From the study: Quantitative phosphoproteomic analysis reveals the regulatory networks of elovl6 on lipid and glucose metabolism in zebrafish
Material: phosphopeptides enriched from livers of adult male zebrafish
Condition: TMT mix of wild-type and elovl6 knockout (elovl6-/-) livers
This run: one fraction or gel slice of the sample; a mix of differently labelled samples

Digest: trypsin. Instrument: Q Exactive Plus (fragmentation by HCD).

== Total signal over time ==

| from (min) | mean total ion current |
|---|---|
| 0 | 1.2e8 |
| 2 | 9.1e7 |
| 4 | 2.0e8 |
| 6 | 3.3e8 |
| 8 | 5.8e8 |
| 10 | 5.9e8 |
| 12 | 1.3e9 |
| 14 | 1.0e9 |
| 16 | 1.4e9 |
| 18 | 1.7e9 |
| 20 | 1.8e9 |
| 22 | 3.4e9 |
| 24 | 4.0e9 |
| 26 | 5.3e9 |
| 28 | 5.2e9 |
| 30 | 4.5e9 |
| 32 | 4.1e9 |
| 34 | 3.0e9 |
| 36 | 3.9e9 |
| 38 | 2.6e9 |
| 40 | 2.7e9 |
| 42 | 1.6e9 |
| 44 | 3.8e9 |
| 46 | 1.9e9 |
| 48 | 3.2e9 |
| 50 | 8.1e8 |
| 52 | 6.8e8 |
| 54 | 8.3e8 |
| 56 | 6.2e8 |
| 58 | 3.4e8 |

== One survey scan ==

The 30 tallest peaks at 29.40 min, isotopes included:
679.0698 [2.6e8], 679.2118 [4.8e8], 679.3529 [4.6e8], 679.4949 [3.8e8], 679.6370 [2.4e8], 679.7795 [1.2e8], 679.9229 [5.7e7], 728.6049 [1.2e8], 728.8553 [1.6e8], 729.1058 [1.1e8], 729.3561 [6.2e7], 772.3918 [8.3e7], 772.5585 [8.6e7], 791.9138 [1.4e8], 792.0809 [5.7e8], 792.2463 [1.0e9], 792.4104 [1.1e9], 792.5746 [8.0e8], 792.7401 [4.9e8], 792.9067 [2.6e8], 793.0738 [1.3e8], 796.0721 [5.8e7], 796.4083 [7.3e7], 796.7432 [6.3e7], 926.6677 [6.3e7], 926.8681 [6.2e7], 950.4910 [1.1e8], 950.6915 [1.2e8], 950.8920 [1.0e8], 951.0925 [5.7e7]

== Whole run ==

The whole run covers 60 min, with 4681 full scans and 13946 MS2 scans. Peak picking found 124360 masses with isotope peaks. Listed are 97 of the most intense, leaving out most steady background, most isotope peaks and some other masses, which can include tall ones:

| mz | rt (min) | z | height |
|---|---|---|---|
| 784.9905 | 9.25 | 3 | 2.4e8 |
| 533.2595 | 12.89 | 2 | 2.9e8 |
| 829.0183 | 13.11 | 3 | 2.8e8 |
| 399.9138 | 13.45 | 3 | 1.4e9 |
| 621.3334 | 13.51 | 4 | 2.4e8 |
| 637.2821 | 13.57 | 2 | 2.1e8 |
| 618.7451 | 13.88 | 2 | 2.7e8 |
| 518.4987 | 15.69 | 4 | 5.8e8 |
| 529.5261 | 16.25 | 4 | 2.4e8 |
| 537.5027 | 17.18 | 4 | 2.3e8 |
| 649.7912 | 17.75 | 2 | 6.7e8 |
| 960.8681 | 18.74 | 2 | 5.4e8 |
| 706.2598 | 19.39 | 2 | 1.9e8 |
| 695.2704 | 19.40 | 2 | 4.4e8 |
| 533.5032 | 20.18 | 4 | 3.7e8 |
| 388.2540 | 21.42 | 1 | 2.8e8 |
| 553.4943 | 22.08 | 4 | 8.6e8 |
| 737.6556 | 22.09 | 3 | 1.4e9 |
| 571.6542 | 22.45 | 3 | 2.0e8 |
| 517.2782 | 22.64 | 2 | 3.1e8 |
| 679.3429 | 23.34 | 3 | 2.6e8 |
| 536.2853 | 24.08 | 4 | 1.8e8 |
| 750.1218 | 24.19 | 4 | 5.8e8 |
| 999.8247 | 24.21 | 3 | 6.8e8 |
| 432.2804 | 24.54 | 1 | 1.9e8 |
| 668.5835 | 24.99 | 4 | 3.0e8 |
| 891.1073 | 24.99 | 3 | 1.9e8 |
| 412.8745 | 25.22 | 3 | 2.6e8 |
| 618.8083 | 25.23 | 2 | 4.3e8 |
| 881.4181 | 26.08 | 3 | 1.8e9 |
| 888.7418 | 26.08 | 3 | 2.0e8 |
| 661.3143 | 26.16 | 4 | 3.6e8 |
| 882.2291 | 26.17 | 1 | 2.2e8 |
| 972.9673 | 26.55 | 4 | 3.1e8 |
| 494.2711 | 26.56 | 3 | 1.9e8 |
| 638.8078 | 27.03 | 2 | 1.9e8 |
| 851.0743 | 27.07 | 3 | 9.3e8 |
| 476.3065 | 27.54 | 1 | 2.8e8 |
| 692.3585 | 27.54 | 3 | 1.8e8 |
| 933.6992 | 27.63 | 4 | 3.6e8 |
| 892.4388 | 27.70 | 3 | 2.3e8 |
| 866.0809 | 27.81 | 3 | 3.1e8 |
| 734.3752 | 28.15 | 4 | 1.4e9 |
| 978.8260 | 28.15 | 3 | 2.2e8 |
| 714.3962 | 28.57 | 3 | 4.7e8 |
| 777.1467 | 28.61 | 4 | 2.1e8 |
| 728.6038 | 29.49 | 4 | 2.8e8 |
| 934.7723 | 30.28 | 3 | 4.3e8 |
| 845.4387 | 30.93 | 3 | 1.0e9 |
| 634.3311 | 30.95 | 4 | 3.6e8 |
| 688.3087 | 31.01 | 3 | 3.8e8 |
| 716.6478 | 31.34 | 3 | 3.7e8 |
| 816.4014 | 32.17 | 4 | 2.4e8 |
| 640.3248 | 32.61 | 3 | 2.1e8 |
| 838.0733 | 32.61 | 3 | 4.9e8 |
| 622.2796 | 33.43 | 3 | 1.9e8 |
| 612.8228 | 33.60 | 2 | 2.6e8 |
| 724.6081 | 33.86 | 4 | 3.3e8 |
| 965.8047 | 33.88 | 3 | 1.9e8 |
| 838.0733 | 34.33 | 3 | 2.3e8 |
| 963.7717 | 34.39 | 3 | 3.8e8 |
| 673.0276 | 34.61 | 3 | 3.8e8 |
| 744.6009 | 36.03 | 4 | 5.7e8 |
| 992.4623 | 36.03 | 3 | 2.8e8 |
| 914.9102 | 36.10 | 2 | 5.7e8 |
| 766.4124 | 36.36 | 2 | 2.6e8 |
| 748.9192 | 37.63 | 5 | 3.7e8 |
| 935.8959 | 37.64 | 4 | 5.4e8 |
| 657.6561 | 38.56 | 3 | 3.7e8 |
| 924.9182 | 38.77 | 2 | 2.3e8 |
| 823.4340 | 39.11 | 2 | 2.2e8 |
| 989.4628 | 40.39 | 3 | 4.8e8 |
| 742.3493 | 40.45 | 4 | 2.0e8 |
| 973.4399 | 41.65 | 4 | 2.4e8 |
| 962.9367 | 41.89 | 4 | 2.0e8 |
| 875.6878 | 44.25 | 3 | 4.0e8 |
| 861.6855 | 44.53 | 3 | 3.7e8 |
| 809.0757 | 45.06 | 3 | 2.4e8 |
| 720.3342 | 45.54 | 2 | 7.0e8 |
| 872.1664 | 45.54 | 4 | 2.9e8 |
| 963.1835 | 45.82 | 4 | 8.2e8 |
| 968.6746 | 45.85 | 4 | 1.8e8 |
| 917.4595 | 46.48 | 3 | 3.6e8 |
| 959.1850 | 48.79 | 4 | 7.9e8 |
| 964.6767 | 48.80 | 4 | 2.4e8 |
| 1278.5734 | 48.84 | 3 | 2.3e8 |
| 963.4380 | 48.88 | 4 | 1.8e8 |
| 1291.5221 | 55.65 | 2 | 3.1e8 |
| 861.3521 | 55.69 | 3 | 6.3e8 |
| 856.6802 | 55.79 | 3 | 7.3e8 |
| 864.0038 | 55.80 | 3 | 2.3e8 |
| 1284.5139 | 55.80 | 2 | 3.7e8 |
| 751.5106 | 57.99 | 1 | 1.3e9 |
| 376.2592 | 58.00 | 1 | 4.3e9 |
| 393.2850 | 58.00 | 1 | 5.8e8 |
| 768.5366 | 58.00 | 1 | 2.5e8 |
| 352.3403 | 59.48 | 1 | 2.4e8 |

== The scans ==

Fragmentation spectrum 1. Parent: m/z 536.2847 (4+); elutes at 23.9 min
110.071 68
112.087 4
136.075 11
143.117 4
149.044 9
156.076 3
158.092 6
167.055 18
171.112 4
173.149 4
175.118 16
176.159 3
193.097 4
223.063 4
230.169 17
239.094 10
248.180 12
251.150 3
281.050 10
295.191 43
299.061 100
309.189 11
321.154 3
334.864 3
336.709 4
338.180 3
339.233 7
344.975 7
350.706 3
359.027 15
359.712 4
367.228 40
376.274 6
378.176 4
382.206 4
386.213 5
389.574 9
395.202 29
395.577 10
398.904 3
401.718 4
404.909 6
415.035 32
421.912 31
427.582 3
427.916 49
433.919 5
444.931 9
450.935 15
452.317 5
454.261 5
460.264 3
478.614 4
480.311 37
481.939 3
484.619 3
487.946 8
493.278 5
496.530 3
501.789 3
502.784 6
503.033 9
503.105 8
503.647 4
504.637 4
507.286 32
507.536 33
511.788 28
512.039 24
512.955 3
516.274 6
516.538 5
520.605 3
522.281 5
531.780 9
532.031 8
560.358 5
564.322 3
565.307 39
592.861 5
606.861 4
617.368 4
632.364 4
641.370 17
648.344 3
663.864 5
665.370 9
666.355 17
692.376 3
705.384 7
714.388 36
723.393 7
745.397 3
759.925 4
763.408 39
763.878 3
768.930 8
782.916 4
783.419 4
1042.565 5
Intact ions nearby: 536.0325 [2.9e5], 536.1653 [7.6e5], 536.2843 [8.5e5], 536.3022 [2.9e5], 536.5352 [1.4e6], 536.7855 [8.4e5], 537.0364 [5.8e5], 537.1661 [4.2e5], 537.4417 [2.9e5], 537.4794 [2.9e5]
Likeliest peptide: [TMT6plex]-HLHTQRPLS[Phospho]PTGLGYR
Estimated probability: 99%
Runners-up: none in contention
Source protein: RNA-binding protein 15 (rbm15, F1RCY7)
Assigned peaks:
m/z 175.118: y(1)
m/z 338.180: y(2)
m/z 395.202: y(3)
m/z 565.307: y(5)
m/z 666.355: y(6)
m/z 763.408: y(7)
m/z 382.206: y(7)++
m/z 367.228: b(1)
m/z 480.311: b(2)
m/z 617.368: b(3)
m/z 309.189: b(3)++
m/z 359.712: b(4)++
m/z 501.789: b(6)++
m/z 334.864: b(6)+++
m/z 606.861: b(8)++
m/z 404.909: b(8)+++
m/z 158.092: y(1)-NH3
m/z 321.154: y(2)-NH3
m/z 378.176: y(3)-NH3
m/z 648.344: y(6)-H2O
m/z 745.397: y(7)-H2O
m/z 1042.565: y(10)-H3PO4
m/z 663.864: y(12)-H3PO4++
m/z 714.388: y(13)-H3PO4++
m/z 782.916: y(14)-H3PO4++
m/z 350.706: b(4)-H2O++
m/z 493.278: b(6)-NH3++
m/z 641.370: b(9)-H3PO4++
m/z 768.930: b(12)-H3PO4++
m/z 339.233: a(1)
m/z 452.317: a(2)
m/z 511.788: parent-H3PO4++++
m/z 531.780: parent-H2O++++
m/z 532.031: parent-NH3++++
m/z 143.117: int GL-CO
m/z 171.112: int GL
m/z 251.150: int LH
m/z 386.213: int TQR
m/z 110.071: H immonium
m/z 112.087: R-NH3 immonium
m/z 136.075: Y immonium
m/z 230.169: intact tag
m/z 512.039: parent-H3PO4++++ 13C
m/z 783.419: y(14)-H3PO4++ 13C

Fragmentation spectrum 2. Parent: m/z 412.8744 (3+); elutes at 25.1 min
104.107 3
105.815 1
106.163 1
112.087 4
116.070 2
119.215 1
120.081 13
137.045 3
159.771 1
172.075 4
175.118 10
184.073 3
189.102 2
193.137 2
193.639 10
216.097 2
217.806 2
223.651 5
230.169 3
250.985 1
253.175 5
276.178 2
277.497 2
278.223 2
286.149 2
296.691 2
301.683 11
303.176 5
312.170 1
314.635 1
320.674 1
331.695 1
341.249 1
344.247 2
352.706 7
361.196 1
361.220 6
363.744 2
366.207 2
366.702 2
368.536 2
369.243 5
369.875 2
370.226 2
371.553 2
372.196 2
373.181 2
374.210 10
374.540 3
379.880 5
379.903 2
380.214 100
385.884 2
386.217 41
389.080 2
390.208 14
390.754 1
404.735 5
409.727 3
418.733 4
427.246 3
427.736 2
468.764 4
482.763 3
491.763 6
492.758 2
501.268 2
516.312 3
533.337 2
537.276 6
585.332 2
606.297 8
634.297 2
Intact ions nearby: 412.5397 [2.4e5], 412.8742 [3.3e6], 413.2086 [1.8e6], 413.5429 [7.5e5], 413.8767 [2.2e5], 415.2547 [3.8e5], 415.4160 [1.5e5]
Likeliest peptide: [TMT6plex]-RFS[Phospho]FSQR
Estimated probability: 99%
Runners-up: none in contention
Source protein: Unconventional myosin-XVIIIa isoform X14 (myo18ab, A0AB32T3Q9)
Assigned peaks:
m/z 175.118: y(1)
m/z 303.176: y(2)
m/z 390.208: y(3)
m/z 537.276: y(4)
m/z 193.639: b(1)++
m/z 533.337: b(2)
m/z 286.149: y(2)-NH3
m/z 372.196: y(3)-H2O
m/z 373.181: y(3)-NH3
m/z 606.297: y(5)-H3PO4
m/z 516.312: b(2)-NH3
m/z 301.683: b(3)-H3PO4++
m/z 418.733: b(5)-H3PO4++
m/z 482.763: b(6)-H3PO4++
m/z 380.214: parent-H3PO4+++
m/z 216.097: int SQ
m/z 112.087: R-NH3 immonium
m/z 120.081: F immonium
m/z 230.169: intact tag

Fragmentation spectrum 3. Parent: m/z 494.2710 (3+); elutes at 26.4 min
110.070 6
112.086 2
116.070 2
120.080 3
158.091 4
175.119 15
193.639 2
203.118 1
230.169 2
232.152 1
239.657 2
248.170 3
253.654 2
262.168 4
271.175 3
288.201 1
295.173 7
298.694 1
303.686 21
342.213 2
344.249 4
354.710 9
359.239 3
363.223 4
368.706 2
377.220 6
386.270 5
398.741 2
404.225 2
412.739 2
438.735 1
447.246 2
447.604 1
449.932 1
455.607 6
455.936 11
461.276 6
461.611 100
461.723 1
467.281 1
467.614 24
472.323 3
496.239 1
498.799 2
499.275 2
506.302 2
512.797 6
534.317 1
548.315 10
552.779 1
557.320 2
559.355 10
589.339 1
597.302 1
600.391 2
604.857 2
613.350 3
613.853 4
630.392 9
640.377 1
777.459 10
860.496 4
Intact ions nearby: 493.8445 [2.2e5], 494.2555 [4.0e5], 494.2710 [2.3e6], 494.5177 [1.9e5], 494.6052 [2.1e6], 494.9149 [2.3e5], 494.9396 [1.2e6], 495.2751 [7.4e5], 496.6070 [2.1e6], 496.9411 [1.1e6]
Likeliest peptide: [TMT6plex]-RHT[Phospho]FASLALR
Estimated probability: 99%
Runners-up: none in contention
Source protein: Ankyrin-3 isoform X15 (ank3b, A0AC58GWZ0)
Assigned peaks:
m/z 175.119: y(1)
m/z 288.201: y(2)
m/z 359.239: y(3)
m/z 472.323: y(4)
m/z 559.355: y(5)
m/z 630.392: y(6)
m/z 777.459: y(7)
m/z 386.270: b(1)
m/z 193.639: b(1)++
m/z 262.168: b(2)++
m/z 461.723: b(5)++
m/z 597.302: b(8)++
m/z 158.091: y(1)-NH3
m/z 271.175: y(2)-NH3
m/z 342.213: y(3)-NH3
m/z 860.496: y(8)-H3PO4
m/z 506.302: b(2)-NH3
m/z 253.654: b(2)-NH3++
m/z 303.686: b(3)-H3PO4++
m/z 377.220: b(4)-H3PO4++
m/z 412.739: b(5)-H3PO4++
m/z 496.239: b(6)-H2O++
m/z 512.797: b(7)-H3PO4++
m/z 552.779: b(7)-H2O++
m/z 548.315: b(8)-H3PO4++
m/z 604.857: b(9)-H3PO4++
m/z 461.611: parent-H3PO4+++
m/z 110.070: H immonium
m/z 112.086: R-NH3 immonium
m/z 120.080: F immonium
m/z 230.169: intact tag

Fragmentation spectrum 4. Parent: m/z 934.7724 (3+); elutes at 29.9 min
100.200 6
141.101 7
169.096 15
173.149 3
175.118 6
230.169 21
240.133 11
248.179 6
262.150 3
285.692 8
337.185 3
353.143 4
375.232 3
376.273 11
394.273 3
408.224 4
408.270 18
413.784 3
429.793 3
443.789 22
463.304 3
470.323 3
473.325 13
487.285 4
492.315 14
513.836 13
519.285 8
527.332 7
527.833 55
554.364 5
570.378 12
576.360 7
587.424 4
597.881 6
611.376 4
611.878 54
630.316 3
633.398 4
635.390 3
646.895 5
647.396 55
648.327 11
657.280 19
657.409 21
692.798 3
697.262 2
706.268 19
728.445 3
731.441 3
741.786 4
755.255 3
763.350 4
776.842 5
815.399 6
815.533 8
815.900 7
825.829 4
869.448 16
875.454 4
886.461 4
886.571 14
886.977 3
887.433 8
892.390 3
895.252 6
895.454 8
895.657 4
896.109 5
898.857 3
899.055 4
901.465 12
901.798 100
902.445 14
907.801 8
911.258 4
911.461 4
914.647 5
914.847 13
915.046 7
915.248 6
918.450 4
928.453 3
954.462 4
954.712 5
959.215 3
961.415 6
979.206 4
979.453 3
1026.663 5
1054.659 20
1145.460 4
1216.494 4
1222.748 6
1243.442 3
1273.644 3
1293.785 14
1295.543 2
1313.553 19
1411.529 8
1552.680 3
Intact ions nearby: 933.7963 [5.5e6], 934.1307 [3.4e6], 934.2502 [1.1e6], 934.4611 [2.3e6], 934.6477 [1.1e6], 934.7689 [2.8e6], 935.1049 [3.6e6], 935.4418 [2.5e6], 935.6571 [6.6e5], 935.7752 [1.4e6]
Likeliest peptide: [TMT6plex]-K[TMT6plex]VEAPAPAAPAS[Phospho]DS[Phospho]EDEGSLSR
Estimated probability: 99%
Runners-up: none in contention
Source protein: Eukaryotic translation initiation factor 5B (eif5b, A0A8M1QHW9)
Assigned peaks:
m/z 175.118: y(1)
m/z 262.150: y(2)
m/z 375.232: y(3)
m/z 519.285: y(5)
m/z 648.327: y(6)
m/z 763.350: y(7)
m/z 892.390: y(8)
m/z 755.255: y(13)++
m/z 587.424: b(1)
m/z 815.533: b(3)
m/z 408.270: b(3)++
m/z 886.571: b(4)
m/z 443.789: b(4)++
m/z 492.315: b(5)++
m/z 1054.659: b(6)
m/z 527.833: b(6)++
m/z 576.360: b(7)++
m/z 1222.748: b(8)
m/z 611.878: b(8)++
m/z 1293.785: b(9)
m/z 647.396: b(9)++
m/z 731.441: b(11)++
m/z 630.316: y(6)-H2O
m/z 961.415: y(9)-H3PO4
m/z 1243.442: y(11)-H3PO4
m/z 1411.529: y(13)-H3PO4
m/z 706.268: y(13)-H3PO4++
m/z 741.786: y(14)-H3PO4++
m/z 825.829: y(16)-H3PO4++
m/z 1026.663: a(6)
m/z 141.101: int AP-CO
m/z 169.096: int AP
m/z 240.133: int APA
m/z 337.185: int APAP
m/z 408.224: int PAPAA
m/z 230.169: intact tag

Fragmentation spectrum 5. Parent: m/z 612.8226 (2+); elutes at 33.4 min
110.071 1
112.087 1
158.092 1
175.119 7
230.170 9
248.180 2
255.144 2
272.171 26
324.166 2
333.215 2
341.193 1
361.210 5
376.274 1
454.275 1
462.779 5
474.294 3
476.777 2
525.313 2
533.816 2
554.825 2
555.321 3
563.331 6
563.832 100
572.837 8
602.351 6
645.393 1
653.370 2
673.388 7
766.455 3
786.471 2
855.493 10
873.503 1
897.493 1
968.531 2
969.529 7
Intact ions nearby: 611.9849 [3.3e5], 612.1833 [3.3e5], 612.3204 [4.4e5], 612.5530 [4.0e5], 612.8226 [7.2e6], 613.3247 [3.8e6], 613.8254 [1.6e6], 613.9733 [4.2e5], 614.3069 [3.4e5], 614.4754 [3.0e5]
Likeliest peptide: [TMT6plex]-MLQAIS[Phospho]PR
Estimated probability: 99%
Runners-up: none in contention
Source protein: choline-phosphate cytidylyltransferase (pcyt1aa, A0A8M9Q8R8)
Assigned peaks:
m/z 175.119: y(1)
m/z 272.171: y(2)
m/z 361.210: b(1)
m/z 474.294: b(2)
m/z 602.351: b(3)
m/z 673.388: b(4)
m/z 786.471: b(5)
m/z 158.092: y(1)-NH3
m/z 255.144: y(2)-NH3
m/z 341.193: y(3)-H3PO4
m/z 454.275: y(4)-H3PO4
m/z 525.313: y(5)-H3PO4
m/z 653.370: y(6)-H3PO4
m/z 766.455: y(7)-H3PO4
m/z 855.493: b(6)-H3PO4
m/z 333.215: a(1)
m/z 645.393: a(4)
m/z 563.832: parent-H3PO4++
m/z 112.087: R-NH3 immonium
m/z 230.170: intact tag

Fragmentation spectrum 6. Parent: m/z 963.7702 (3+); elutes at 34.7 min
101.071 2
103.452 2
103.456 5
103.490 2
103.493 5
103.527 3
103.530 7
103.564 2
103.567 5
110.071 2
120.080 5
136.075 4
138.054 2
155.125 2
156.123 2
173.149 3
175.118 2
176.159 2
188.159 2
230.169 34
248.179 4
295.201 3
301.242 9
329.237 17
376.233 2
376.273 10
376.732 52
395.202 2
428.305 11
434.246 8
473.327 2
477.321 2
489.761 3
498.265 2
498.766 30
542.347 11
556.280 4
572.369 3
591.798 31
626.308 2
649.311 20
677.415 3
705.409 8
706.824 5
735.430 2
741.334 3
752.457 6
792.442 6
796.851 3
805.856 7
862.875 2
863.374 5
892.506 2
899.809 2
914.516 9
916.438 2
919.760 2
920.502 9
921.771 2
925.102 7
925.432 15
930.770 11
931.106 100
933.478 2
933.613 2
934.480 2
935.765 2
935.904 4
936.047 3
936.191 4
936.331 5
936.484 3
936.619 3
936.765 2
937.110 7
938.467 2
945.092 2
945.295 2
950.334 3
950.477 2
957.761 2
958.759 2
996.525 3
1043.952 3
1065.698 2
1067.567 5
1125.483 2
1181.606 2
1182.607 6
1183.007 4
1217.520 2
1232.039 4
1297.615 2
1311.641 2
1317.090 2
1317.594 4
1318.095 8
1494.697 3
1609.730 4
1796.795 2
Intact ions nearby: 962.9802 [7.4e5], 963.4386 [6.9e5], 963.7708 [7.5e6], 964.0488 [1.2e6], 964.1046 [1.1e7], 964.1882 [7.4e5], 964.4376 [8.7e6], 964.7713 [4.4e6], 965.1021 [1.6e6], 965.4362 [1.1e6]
Likeliest peptide: [TMT6plex]-VVNYSQFNES[Phospho]DDADEDYGRK[TMT6plex]
Estimated probability: 99%
Runners-up: none in contention
Source protein: Nuclear casein kinase and cyclin-dependent kinase substrate 1 (nucks1a, Q66I37)
Assigned peaks:
m/z 376.273: y(1)
m/z 295.201: y(3)++
m/z 752.457: y(4)
m/z 376.732: y(4)++
m/z 434.246: y(5)++
m/z 996.525: y(6)
m/z 498.766: y(6)++
m/z 556.280: y(7)++
m/z 591.798: y(8)++
m/z 1297.615: y(9)
m/z 649.311: y(9)++
m/z 706.824: y(10)++
m/z 329.237: b(1)
m/z 428.305: b(2)
m/z 542.347: b(3)
m/z 705.409: b(4)
m/z 792.442: b(5)
m/z 920.502: b(6)
m/z 1067.567: b(7)
m/z 1181.606: b(8)
m/z 572.369: y(3)-NH3
m/z 735.430: y(4)-NH3
m/z 489.761: y(6)-H2O++
m/z 741.334: y(11)-H3PO4++
m/z 805.856: y(12)-H3PO4++
m/z 862.875: y(13)-H3PO4++
m/z 1043.952: y(16)-H3PO4++
m/z 1125.483: y(17)-H3PO4++
m/z 1232.039: y(19)-H3PO4++
m/z 1494.697: b(11)-H3PO4
m/z 1609.730: b(12)-H3PO4
m/z 301.242: a(1)
m/z 677.415: a(4)
m/z 892.506: a(6)
m/z 931.106: parent-H3PO4+++
m/z 957.761: parent-H2O+++
m/z 101.071: Q immonium
m/z 120.080: F immonium
m/z 136.075: Y immonium
m/z 230.169: intact tag
m/z 863.374: y(13)-H3PO4++ 13C

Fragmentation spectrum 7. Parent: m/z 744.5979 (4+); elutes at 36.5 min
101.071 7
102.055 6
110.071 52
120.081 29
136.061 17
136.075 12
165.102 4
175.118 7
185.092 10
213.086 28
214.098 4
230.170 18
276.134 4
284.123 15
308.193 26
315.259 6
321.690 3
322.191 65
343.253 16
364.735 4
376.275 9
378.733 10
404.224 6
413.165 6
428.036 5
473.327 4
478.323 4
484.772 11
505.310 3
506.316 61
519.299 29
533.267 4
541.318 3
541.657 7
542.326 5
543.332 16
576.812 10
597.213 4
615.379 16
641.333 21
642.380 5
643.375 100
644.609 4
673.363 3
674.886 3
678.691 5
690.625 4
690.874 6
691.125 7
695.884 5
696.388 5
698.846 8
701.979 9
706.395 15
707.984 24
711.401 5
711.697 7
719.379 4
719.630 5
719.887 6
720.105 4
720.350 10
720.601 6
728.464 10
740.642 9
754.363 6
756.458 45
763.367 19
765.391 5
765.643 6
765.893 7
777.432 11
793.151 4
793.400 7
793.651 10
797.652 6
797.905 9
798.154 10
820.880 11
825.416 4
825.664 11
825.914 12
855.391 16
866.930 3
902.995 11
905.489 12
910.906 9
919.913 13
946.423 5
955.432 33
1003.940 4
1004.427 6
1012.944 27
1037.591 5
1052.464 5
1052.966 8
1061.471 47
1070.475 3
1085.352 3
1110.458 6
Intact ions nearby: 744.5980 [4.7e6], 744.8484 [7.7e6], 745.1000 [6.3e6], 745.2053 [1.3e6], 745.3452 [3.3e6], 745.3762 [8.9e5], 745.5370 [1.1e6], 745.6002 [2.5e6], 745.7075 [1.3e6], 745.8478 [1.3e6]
Likeliest peptide: [TMT6plex]-IYHLPDAES[Phospho]DEDEDFK[TMT6plex]EQTR
Estimated probability: 99%
Runners-up: none in contention
Source protein: Septin (septin2, F1QQN9)
Assigned peaks:
m/z 175.118: y(1)
m/z 404.224: y(3)
m/z 533.267: y(4)
m/z 1037.591: y(6)
m/z 519.299: y(6)++
m/z 576.812: y(7)++
m/z 641.333: y(8)++
m/z 698.846: y(9)++
m/z 763.367: y(10)++
m/z 820.880: y(11)++
m/z 1004.427: y(14)++
m/z 1110.458: y(16)++
m/z 740.642: y(16)+++
m/z 343.253: b(1)
m/z 506.316: b(2)
m/z 643.375: b(3)
m/z 322.191: b(3)++
m/z 756.458: b(4)
m/z 378.733: b(4)++
m/z 484.772: b(6)++
m/z 754.363: y(10)-H2O++
m/z 855.391: y(12)-H3PO4++
m/z 919.913: y(13)-H3PO4++
m/z 955.432: y(14)-H3PO4++
m/z 1012.944: y(15)-H3PO4++
m/z 1061.471: y(16)-H3PO4++
m/z 315.259: a(1)
m/z 478.323: a(2)
m/z 615.379: a(3)
m/z 728.464: a(4)
m/z 720.105: parent-H3PO4++++
m/z 185.092: int PD-CO
m/z 213.086: int PD
m/z 284.123: int PDA
m/z 413.165: int PDAE
m/z 101.071: Q immonium
m/z 102.055: E immonium
m/z 110.071: H immonium
m/z 120.081: F immonium
m/z 136.075: Y immonium
m/z 230.170: intact tag
m/z 720.350: parent-H3PO4++++ 13C
m/z 720.601: parent-H3PO4++++ 13C2

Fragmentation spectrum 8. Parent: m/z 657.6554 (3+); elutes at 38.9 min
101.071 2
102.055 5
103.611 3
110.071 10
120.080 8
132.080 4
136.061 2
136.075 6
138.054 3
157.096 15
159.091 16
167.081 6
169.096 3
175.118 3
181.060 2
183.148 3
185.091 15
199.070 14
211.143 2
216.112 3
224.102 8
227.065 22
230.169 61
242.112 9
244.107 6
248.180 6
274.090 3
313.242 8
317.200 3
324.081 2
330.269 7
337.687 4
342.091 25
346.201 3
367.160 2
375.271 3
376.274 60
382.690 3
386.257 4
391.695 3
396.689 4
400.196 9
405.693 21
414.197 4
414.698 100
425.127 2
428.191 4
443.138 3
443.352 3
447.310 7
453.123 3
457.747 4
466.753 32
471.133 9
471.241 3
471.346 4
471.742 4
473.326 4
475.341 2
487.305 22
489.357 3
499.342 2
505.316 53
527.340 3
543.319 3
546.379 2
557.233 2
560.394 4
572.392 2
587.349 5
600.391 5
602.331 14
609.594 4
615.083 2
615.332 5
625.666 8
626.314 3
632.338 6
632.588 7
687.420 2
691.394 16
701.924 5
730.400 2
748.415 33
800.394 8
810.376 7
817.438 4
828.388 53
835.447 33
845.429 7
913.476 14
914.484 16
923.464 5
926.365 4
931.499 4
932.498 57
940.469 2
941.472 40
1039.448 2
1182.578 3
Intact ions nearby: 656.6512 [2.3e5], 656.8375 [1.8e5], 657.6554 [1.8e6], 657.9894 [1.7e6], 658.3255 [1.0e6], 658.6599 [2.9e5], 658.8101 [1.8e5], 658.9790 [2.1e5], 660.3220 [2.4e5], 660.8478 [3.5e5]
Likeliest peptide: [Acetyl]-S[Phospho]DDEK[TMT6plex]LPSGWEK[TMT6plex]
Estimated probability: 99%
Runners-up: none in contention
Source protein: Peptidyl-prolyl cis-trans isomerase (pin1, Q6PBX1)
Assigned peaks:
m/z 376.274: y(1)
m/z 505.316: y(2)
m/z 691.394: y(3)
m/z 346.201: y(3)++
m/z 748.415: y(4)
m/z 835.447: y(5)
m/z 932.498: y(6)
m/z 466.753: y(6)++
m/z 701.924: y(8)++
m/z 926.365: b(5)
m/z 1039.448: b(6)
m/z 487.305: y(2)-H2O
m/z 337.687: y(3)-NH3++
m/z 730.400: y(4)-H2O
m/z 817.438: y(5)-H2O
m/z 914.484: y(6)-H2O
m/z 457.747: y(6)-H2O++
m/z 227.065: b(2)-H3PO4
m/z 342.091: b(3)-H3PO4
m/z 471.133: b(4)-H3PO4
m/z 828.388: b(5)-H3PO4
m/z 414.698: b(5)-H3PO4++
m/z 941.472: b(6)-H3PO4
m/z 471.241: b(6)-H3PO4++
m/z 1182.578: b(9)-H3PO4
m/z 157.096: int PS-CO
m/z 167.081: int PS-H2O
m/z 183.148: int LP-CO
m/z 185.091: int PS
m/z 211.143: int LP
m/z 216.112: int GW-CO
m/z 224.102: int PSG-H2O
m/z 242.112: int PSG
m/z 244.107: int GW
m/z 428.191: int PSGW
m/z 443.352: int K[TMT6plex]L-CO
m/z 471.346: int K[TMT6plex]L
m/z 557.233: int PSGWE
m/z 600.391: int EK[TMT6plex]L
m/z 602.331: int DEK[TMT6plex]
m/z 102.055: E immonium
m/z 159.091: W immonium
m/z 230.169: intact tag
m/z 471.742: b(6)-H3PO4++ 13C

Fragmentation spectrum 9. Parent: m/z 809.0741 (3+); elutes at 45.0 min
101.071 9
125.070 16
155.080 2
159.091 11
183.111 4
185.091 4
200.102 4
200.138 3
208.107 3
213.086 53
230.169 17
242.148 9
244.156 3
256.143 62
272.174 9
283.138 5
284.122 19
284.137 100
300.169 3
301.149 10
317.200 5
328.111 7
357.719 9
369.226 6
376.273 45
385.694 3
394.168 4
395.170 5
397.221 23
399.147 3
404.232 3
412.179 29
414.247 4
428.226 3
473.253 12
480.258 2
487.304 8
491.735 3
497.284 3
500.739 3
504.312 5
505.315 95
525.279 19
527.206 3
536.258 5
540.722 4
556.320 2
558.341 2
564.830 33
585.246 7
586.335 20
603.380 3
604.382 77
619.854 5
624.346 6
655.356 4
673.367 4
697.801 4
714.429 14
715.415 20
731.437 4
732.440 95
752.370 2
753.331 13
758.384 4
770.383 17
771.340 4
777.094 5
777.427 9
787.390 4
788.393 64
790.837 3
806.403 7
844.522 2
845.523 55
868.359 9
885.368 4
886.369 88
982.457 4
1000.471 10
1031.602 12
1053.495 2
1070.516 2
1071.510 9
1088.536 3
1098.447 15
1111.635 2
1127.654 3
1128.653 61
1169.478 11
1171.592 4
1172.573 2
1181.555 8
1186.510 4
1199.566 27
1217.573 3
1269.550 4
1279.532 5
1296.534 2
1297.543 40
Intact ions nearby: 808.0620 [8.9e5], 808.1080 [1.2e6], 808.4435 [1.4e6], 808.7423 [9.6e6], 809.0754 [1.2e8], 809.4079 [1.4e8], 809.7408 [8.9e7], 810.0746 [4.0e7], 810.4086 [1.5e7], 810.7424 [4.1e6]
Likeliest peptide: [TMT6plex]-SSS[Phospho]LSDPDAQPWIQVEK[TMT6plex]
Estimated probability: 95%
Runners-up: none in contention
Source protein: La ribonucleoprotein 1B (larp1b, F1Q931)
Assigned peaks:
m/z 376.273: y(1)
m/z 505.315: y(2)
m/z 604.382: y(3)
m/z 732.440: y(4)
m/z 845.523: y(5)
m/z 1031.602: y(6)
m/z 1128.653: y(7)
m/z 564.830: y(7)++
m/z 317.200: b(1)
m/z 404.232: b(2)
m/z 771.340: b(5)
m/z 886.369: b(6)
m/z 1098.447: b(8)
m/z 1169.478: b(9)
m/z 1297.543: b(10)
m/z 487.304: y(2)-H2O
m/z 244.156: y(2)-H2O++
m/z 714.429: y(4)-H2O
m/z 715.415: y(4)-NH3
m/z 357.719: y(4)-H2O++
m/z 1111.635: y(7)-NH3
m/z 556.320: y(7)-NH3++
m/z 619.854: y(8)-H2O++
m/z 473.253: b(3)-H3PO4
m/z 586.335: b(4)-H3PO4
m/z 673.367: b(5)-H3PO4
m/z 753.331: b(5)-H2O
m/z 788.393: b(6)-H3PO4
m/z 868.359: b(6)-H2O
m/z 1000.471: b(8)-H3PO4
m/z 1071.510: b(9)-H3PO4
m/z 1199.566: b(10)-H3PO4
m/z 1279.532: b(10)-H2O
m/z 1269.550: a(10)
m/z 185.091: int DP-CO
m/z 200.102: int AQ
m/z 213.086: int DP
m/z 242.148: int IQ
m/z 256.143: int PW-CO
m/z 272.174: int WI-CO
m/z 284.122: int PDA
m/z 284.137: int PW
m/z 300.169: int WI
m/z 328.111: int DPD
m/z 397.221: int PWI
m/z 399.147: int DPDA
m/z 412.179: int PDAQ
m/z 428.226: int WIQ
m/z 525.279: int QPWI
m/z 624.346: int PWIQV
m/z 101.071: Q immonium
m/z 159.091: W immonium
m/z 230.169: intact tag

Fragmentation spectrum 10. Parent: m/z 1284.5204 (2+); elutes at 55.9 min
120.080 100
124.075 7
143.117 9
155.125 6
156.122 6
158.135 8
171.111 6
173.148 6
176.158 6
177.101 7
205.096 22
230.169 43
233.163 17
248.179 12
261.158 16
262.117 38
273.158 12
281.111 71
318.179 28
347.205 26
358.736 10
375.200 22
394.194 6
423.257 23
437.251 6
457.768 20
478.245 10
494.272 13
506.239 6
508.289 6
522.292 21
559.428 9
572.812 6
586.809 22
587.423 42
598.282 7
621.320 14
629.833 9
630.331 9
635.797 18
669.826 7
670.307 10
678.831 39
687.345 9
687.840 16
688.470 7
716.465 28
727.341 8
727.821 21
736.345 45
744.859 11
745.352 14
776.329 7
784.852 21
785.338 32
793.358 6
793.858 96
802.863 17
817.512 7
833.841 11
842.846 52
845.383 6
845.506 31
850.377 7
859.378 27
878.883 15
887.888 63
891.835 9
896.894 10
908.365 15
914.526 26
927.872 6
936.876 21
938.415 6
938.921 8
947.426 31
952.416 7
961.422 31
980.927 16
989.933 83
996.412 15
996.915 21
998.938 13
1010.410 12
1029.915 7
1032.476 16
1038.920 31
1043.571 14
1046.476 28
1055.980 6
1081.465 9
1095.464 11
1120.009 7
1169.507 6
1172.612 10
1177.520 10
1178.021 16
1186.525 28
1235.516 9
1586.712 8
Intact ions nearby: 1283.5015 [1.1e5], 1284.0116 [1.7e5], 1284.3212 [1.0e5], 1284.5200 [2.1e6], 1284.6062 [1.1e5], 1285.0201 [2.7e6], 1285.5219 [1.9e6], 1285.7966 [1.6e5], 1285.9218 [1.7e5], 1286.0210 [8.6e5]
Likeliest peptide: [TMT6plex]-K[TMT6plex]EES[Phospho]EES[Phospho]DDDMGFGLFD
Estimated probability: 90%
Runners-up: none in contention
Source protein: Large ribosomal subunit protein P2 (rplp2b, A7E2K4)
Assigned peaks:
m/z 281.111: y(2)
m/z 394.194: y(3)
m/z 598.282: y(5)
m/z 587.423: b(1)
m/z 716.465: b(2)
m/z 845.506: b(3)
m/z 891.835: b(10)++
m/z 914.526: b(4)-H3PO4
m/z 1043.571: b(5)-H3PO4
m/z 1172.612: b(6)-H3PO4
m/z 727.821: b(8)-H3PO4++
m/z 785.338: b(9)-H3PO4++
m/z 842.846: b(10)-H3PO4++
m/z 908.365: b(11)-H3PO4++
m/z 936.876: b(12)-H3PO4++
m/z 1010.410: b(13)-H3PO4++
m/z 1038.920: b(14)-H3PO4++
m/z 1095.464: b(15)-H3PO4++
m/z 559.428: a(1)
m/z 688.470: a(2)
m/z 817.512: a(3)
m/z 1235.516: parent-H3PO4++
m/z 262.117: int GFG
m/z 318.179: int FGL
m/z 375.200: int GFGL
m/z 120.080: F immonium
m/z 230.169: intact tag

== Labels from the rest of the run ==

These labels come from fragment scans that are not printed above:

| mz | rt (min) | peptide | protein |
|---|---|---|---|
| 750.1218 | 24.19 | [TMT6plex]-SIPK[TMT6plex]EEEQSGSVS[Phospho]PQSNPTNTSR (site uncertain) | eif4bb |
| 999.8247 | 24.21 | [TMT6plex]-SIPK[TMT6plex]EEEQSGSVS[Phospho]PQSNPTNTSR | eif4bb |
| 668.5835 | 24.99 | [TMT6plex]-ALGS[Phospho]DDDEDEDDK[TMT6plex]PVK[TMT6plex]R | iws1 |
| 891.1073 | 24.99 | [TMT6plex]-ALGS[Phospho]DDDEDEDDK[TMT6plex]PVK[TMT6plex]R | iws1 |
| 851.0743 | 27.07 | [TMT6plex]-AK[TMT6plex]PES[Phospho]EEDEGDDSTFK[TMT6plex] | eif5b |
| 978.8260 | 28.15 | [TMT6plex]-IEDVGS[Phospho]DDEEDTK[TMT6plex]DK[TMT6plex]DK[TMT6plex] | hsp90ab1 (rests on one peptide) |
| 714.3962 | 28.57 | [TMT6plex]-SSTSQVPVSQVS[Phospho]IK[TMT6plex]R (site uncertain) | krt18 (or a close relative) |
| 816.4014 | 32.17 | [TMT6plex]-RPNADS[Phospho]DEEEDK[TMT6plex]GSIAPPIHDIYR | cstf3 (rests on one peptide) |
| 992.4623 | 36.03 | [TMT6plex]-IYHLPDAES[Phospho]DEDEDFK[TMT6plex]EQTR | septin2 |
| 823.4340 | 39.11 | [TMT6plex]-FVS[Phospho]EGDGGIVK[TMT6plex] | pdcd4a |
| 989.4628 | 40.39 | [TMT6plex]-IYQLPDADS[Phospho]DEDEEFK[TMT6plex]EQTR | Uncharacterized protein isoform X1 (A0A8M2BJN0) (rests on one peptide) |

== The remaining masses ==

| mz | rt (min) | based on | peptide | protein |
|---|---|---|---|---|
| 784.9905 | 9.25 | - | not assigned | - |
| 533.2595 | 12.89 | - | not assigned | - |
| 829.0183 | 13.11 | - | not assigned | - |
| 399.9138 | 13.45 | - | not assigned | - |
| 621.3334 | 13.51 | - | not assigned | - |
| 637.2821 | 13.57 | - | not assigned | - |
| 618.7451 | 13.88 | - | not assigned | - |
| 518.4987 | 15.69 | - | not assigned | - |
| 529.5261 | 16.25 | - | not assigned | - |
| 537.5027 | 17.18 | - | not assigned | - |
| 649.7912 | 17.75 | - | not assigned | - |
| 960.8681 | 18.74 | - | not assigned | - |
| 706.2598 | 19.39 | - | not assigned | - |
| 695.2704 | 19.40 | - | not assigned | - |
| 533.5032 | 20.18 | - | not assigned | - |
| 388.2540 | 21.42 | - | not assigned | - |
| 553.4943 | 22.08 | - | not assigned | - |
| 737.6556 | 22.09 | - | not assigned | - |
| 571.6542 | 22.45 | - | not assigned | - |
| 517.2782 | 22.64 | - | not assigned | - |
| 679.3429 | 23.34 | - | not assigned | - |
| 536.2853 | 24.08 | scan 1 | [TMT6plex]-HLHTQRPLS[Phospho]PTGLGYR | rbm15 |
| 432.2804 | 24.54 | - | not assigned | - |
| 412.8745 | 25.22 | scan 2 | [TMT6plex]-RFS[Phospho]FSQR | myo18ab |
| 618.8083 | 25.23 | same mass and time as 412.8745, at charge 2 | [TMT6plex]-RFS[Phospho]FSQR | myo18ab |
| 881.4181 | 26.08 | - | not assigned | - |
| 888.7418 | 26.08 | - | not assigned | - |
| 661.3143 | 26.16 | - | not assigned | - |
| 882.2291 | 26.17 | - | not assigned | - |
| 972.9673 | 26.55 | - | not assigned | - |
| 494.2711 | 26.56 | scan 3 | [TMT6plex]-RHT[Phospho]FASLALR | ank3b |
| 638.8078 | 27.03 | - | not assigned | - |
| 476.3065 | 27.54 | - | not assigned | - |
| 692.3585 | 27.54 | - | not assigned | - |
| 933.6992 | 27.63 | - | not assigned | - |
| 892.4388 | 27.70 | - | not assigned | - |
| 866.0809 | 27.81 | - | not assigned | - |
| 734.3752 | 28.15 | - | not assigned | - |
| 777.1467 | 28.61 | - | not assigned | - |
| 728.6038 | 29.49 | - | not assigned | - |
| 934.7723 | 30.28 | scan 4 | [TMT6plex]-K[TMT6plex]VEAPAPAAPAS[Phospho]DS[Phospho]EDEGSLSR | eif5b |
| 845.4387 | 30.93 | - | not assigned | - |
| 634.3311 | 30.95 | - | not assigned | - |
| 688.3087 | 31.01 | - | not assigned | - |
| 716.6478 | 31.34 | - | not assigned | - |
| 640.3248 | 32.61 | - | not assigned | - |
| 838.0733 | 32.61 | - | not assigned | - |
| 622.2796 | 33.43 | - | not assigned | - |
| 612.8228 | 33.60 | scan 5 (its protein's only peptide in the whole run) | [TMT6plex]-MLQAIS[Phospho]PR | pcyt1aa (rests on one peptide) |
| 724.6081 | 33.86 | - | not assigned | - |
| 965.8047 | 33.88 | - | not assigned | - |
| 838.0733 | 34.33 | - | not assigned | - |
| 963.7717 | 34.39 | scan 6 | [TMT6plex]-VVNYSQFNES[Phospho]DDADEDYGRK[TMT6plex] | nucks1a |
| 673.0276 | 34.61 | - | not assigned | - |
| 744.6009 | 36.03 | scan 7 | [TMT6plex]-IYHLPDAES[Phospho]DEDEDFK[TMT6plex]EQTR | septin2 |
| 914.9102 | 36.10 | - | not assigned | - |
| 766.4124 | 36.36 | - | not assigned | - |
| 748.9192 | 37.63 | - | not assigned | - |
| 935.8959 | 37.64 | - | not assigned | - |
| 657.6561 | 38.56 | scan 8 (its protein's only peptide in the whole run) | [Acetyl]-S[Phospho]DDEK[TMT6plex]LPSGWEK[TMT6plex] | pin1 (rests on one peptide) |
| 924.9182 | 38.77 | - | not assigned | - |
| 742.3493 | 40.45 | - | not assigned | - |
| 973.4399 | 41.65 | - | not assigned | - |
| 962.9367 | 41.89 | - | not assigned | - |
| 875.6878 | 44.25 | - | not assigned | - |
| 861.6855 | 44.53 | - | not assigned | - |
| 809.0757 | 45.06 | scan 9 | [TMT6plex]-SSS[Phospho]LSDPDAQPWIQVEK[TMT6plex] | larp1b |
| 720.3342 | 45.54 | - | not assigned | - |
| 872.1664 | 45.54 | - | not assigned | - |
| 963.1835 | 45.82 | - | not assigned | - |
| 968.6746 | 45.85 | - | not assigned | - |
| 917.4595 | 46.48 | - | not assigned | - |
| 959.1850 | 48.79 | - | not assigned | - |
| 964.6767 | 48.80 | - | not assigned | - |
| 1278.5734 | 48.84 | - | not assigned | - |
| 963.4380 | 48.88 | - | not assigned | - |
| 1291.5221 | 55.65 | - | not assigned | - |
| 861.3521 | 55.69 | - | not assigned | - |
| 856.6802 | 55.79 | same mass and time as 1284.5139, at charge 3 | [TMT6plex]-K[TMT6plex]EES[Phospho]EES[Phospho]DDDMGFGLFD | rplp2b |
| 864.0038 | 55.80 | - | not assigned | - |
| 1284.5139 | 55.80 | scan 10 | [TMT6plex]-K[TMT6plex]EES[Phospho]EES[Phospho]DDDMGFGLFD | rplp2b |
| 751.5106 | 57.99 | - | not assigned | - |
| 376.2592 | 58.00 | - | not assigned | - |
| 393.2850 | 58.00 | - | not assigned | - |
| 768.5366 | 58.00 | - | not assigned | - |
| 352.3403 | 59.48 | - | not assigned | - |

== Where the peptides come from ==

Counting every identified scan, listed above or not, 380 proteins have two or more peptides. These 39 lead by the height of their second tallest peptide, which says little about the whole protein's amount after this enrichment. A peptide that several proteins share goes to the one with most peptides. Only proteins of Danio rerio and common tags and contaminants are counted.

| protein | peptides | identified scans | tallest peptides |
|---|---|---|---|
| Eukaryotic translation initiation factor 5B (eif5b, A0A8M1QHW9) | 4 | 8 | 9.3e8 4.3e8 4.4e6 |
| Programmed cell death protein 4 (pdcd4a, F1QBM2) | 5 | 10 | 2.2e8 1.5e8 1.4e8 |
| Protein IWS1 homolog isoform X1 (iws1, A0A8M1RRH3) | 3 | 5 | 3.0e8 6.0e7 3.8e6 |
| Protein kinase C and casein kinase substrate in neurons protein 3 isoform X1 (pacsin3, A0AC58FY42) | 3 | 4 | 7.1e7 5.5e7 0 |
| Heterogeneous nuclear ribonucleoproteins C1/C2 isoform X1 (hnrnpc, A0AB32TXW0) | 3 | 5 | 7.7e7 4.1e7 8.6e6 |
| Fatty acid-binding protein 10-A, liver basic (fabp10a, Q9I8L5) | 3 | 6 | 9.2e7 4.0e7 1.6e6 |
| Solute carrier family 1 member 3a isoform X1 (slc1a3a, A0A8M3ARW5) | 4 | 7 | 6.5e7 3.9e7 2.8e6 |
| Thymosin beta (tmsb4x, Q45QT2) | 5 | 9 | 5.4e8 3.7e7 3.1e6 |
| A-kinase anchor protein 13 isoform X1 (akap13, A0A8M3AWE0) | 12 | 22 | 1.2e8 3.6e7 3.3e7 |
| Keratin, type I cytoskeletal 18 (krt18, Q7ZTS4) | 3 | 11 | 4.7e8 3.5e7 1.2e7 |
| Intersectin-1 (itsn1, A0A8M2BIP7) | 5 | 11 | 3.8e7 3.0e7 1.1e7 |
| SH3 domain-containing kinase-binding protein 1 isoform X1 (sh3kbp1, A0AC58IRQ0) | 3 | 6 | 6.1e7 2.7e7 0 |
| La ribonucleoprotein 1B (larp1b, F1Q931) | 3 | 10 | 2.4e8 2.4e7 0 |
| M-phase phosphoprotein 8 (mphosph8, B0S768) | 5 | 8 | 6.3e7 2.4e7 7.7e6 |
| Nuclear ubiquitous casein and cyclin-dependent kinase substrate 1b (nucks1b, A6H8R5) | 3 | 8 | 3.7e7 2.3e7 5.4e6 |
| Epidermal growth factor receptor pathway substrate 15 (eps15, F1QIJ6) | 3 | 6 | 3.6e7 2.3e7 1.0e6 |
| Rho guanine nucleotide exchange factor 7b isoform X2 (arhgef7b, A0A8M9Q952) | 4 | 5 | 3.6e7 2.3e7 4.8e6 |
| Serine/threonine-protein kinase PRP4 homolog (prpf4ba, B0V1K6) | 3 | 5 | 2.5e7 2.2e7 5.9e6 |
| Uncharacterized protein acin1a isoform X1 (acin1a, A0A8M2BIJ9) | 5 | 9 | 2.1e7 2.0e7 7.6e6 |
| Phosphatase and actin regulator 4 (phactr4a, A0AB13A991) | 5 | 11 | 2.7e7 1.9e7 2.3e6 |
| Protein PRRC2C (prrc2c, A0ACD6B7S9) | 7 | 14 | 8.6e7 1.7e7 8.0e6 |
| Anion exchange protein (slc4a7, A0A8M9PN97) | 2 | 3 | 1.7e8 1.7e7 |
| Protein scribble homolog (scrib, Q4H4B6) | 13 | 22 | 2.3e7 1.6e7 1.3e7 |
| Thyroid hormone receptor-associated protein 3b isoform X1 (thrap3b, A0AB32TCL0) | 10 | 21 | 2.3e7 1.6e7 6.7e6 |
| Calcium-regulated heat-stable protein 1 (carhsp1, A0A8M1PFD0) | 3 | 8 | 3.4e7 1.6e7 0 |
| Large ribosomal subunit protein P2 (rplp2b, A7E2K4) | 6 | 35 | 3.7e8 1.5e7 1.1e7 |
| Basigin (bsg, A0A0R4ICR8) | 2 | 3 | 5.0e7 1.5e7 |
| Eukaryotic translation initiation factor 2 subunit 2 (eif2s2, Q6NY78) | 3 | 12 | 8.1e7 1.4e7 0 |
| SH3 and multiple ankyrin repeat domains protein 3 isoform X1 (shank3a, A0AC58HWG2) | 4 | 7 | 1.5e7 1.4e7 4.0e6 |
| Afadin isoform X13 (afdna, A0AC58I673) | 4 | 7 | 2.4e7 1.4e7 3.8e6 |
| AKT1 substrate 1 (proline-rich) (akt1s1, E7EY34) | 3 | 9 | 5.6e7 1.3e7 8.9e6 |
| Coiled-coil domain-containing protein 9 isoform X1 (ccdc9, A0AC58HAW8) | 3 | 4 | 1.3e7 1.3e7 2.1e6 |
| Glycerol-3-phosphate acyltransferase 1, mitochondrial (gpam, E7F6M7) | 2 | 3 | 1.3e7 1.3e7 |
| 60S acidic ribosomal protein P0 (rplp0, Q6P5K3) | 3 | 24 | 7.2e7 1.2e7 1.1e7 |
| Nuclear casein kinase and cyclin-dependent kinase substrate 1 (nucks1a, Q66I37) | 9 | 20 | 3.8e8 1.2e7 7.8e6 |
| PEST proteolytic signal-containing nuclear protein (pcnp, B8JKI0) | 2 | 5 | 1.9e7 1.1e7 |
| Protein phosphatase 1, regulatory subunit 13-like (ppp1r13l, Q1L9A3) | 2 | 3 | 4.1e7 1.1e7 |
| Uncharacterized protein si:ch1073-456m8.1 (si:ch1073-456m8.1, A0A8M3AX92) | 2 | 3 | 1.6e7 1.1e7 |
| Cyclin-dependent kinase 12 (cdk12, F1R6Y1) | 6 | 14 | 3.9e7 1.0e7 6.6e6 |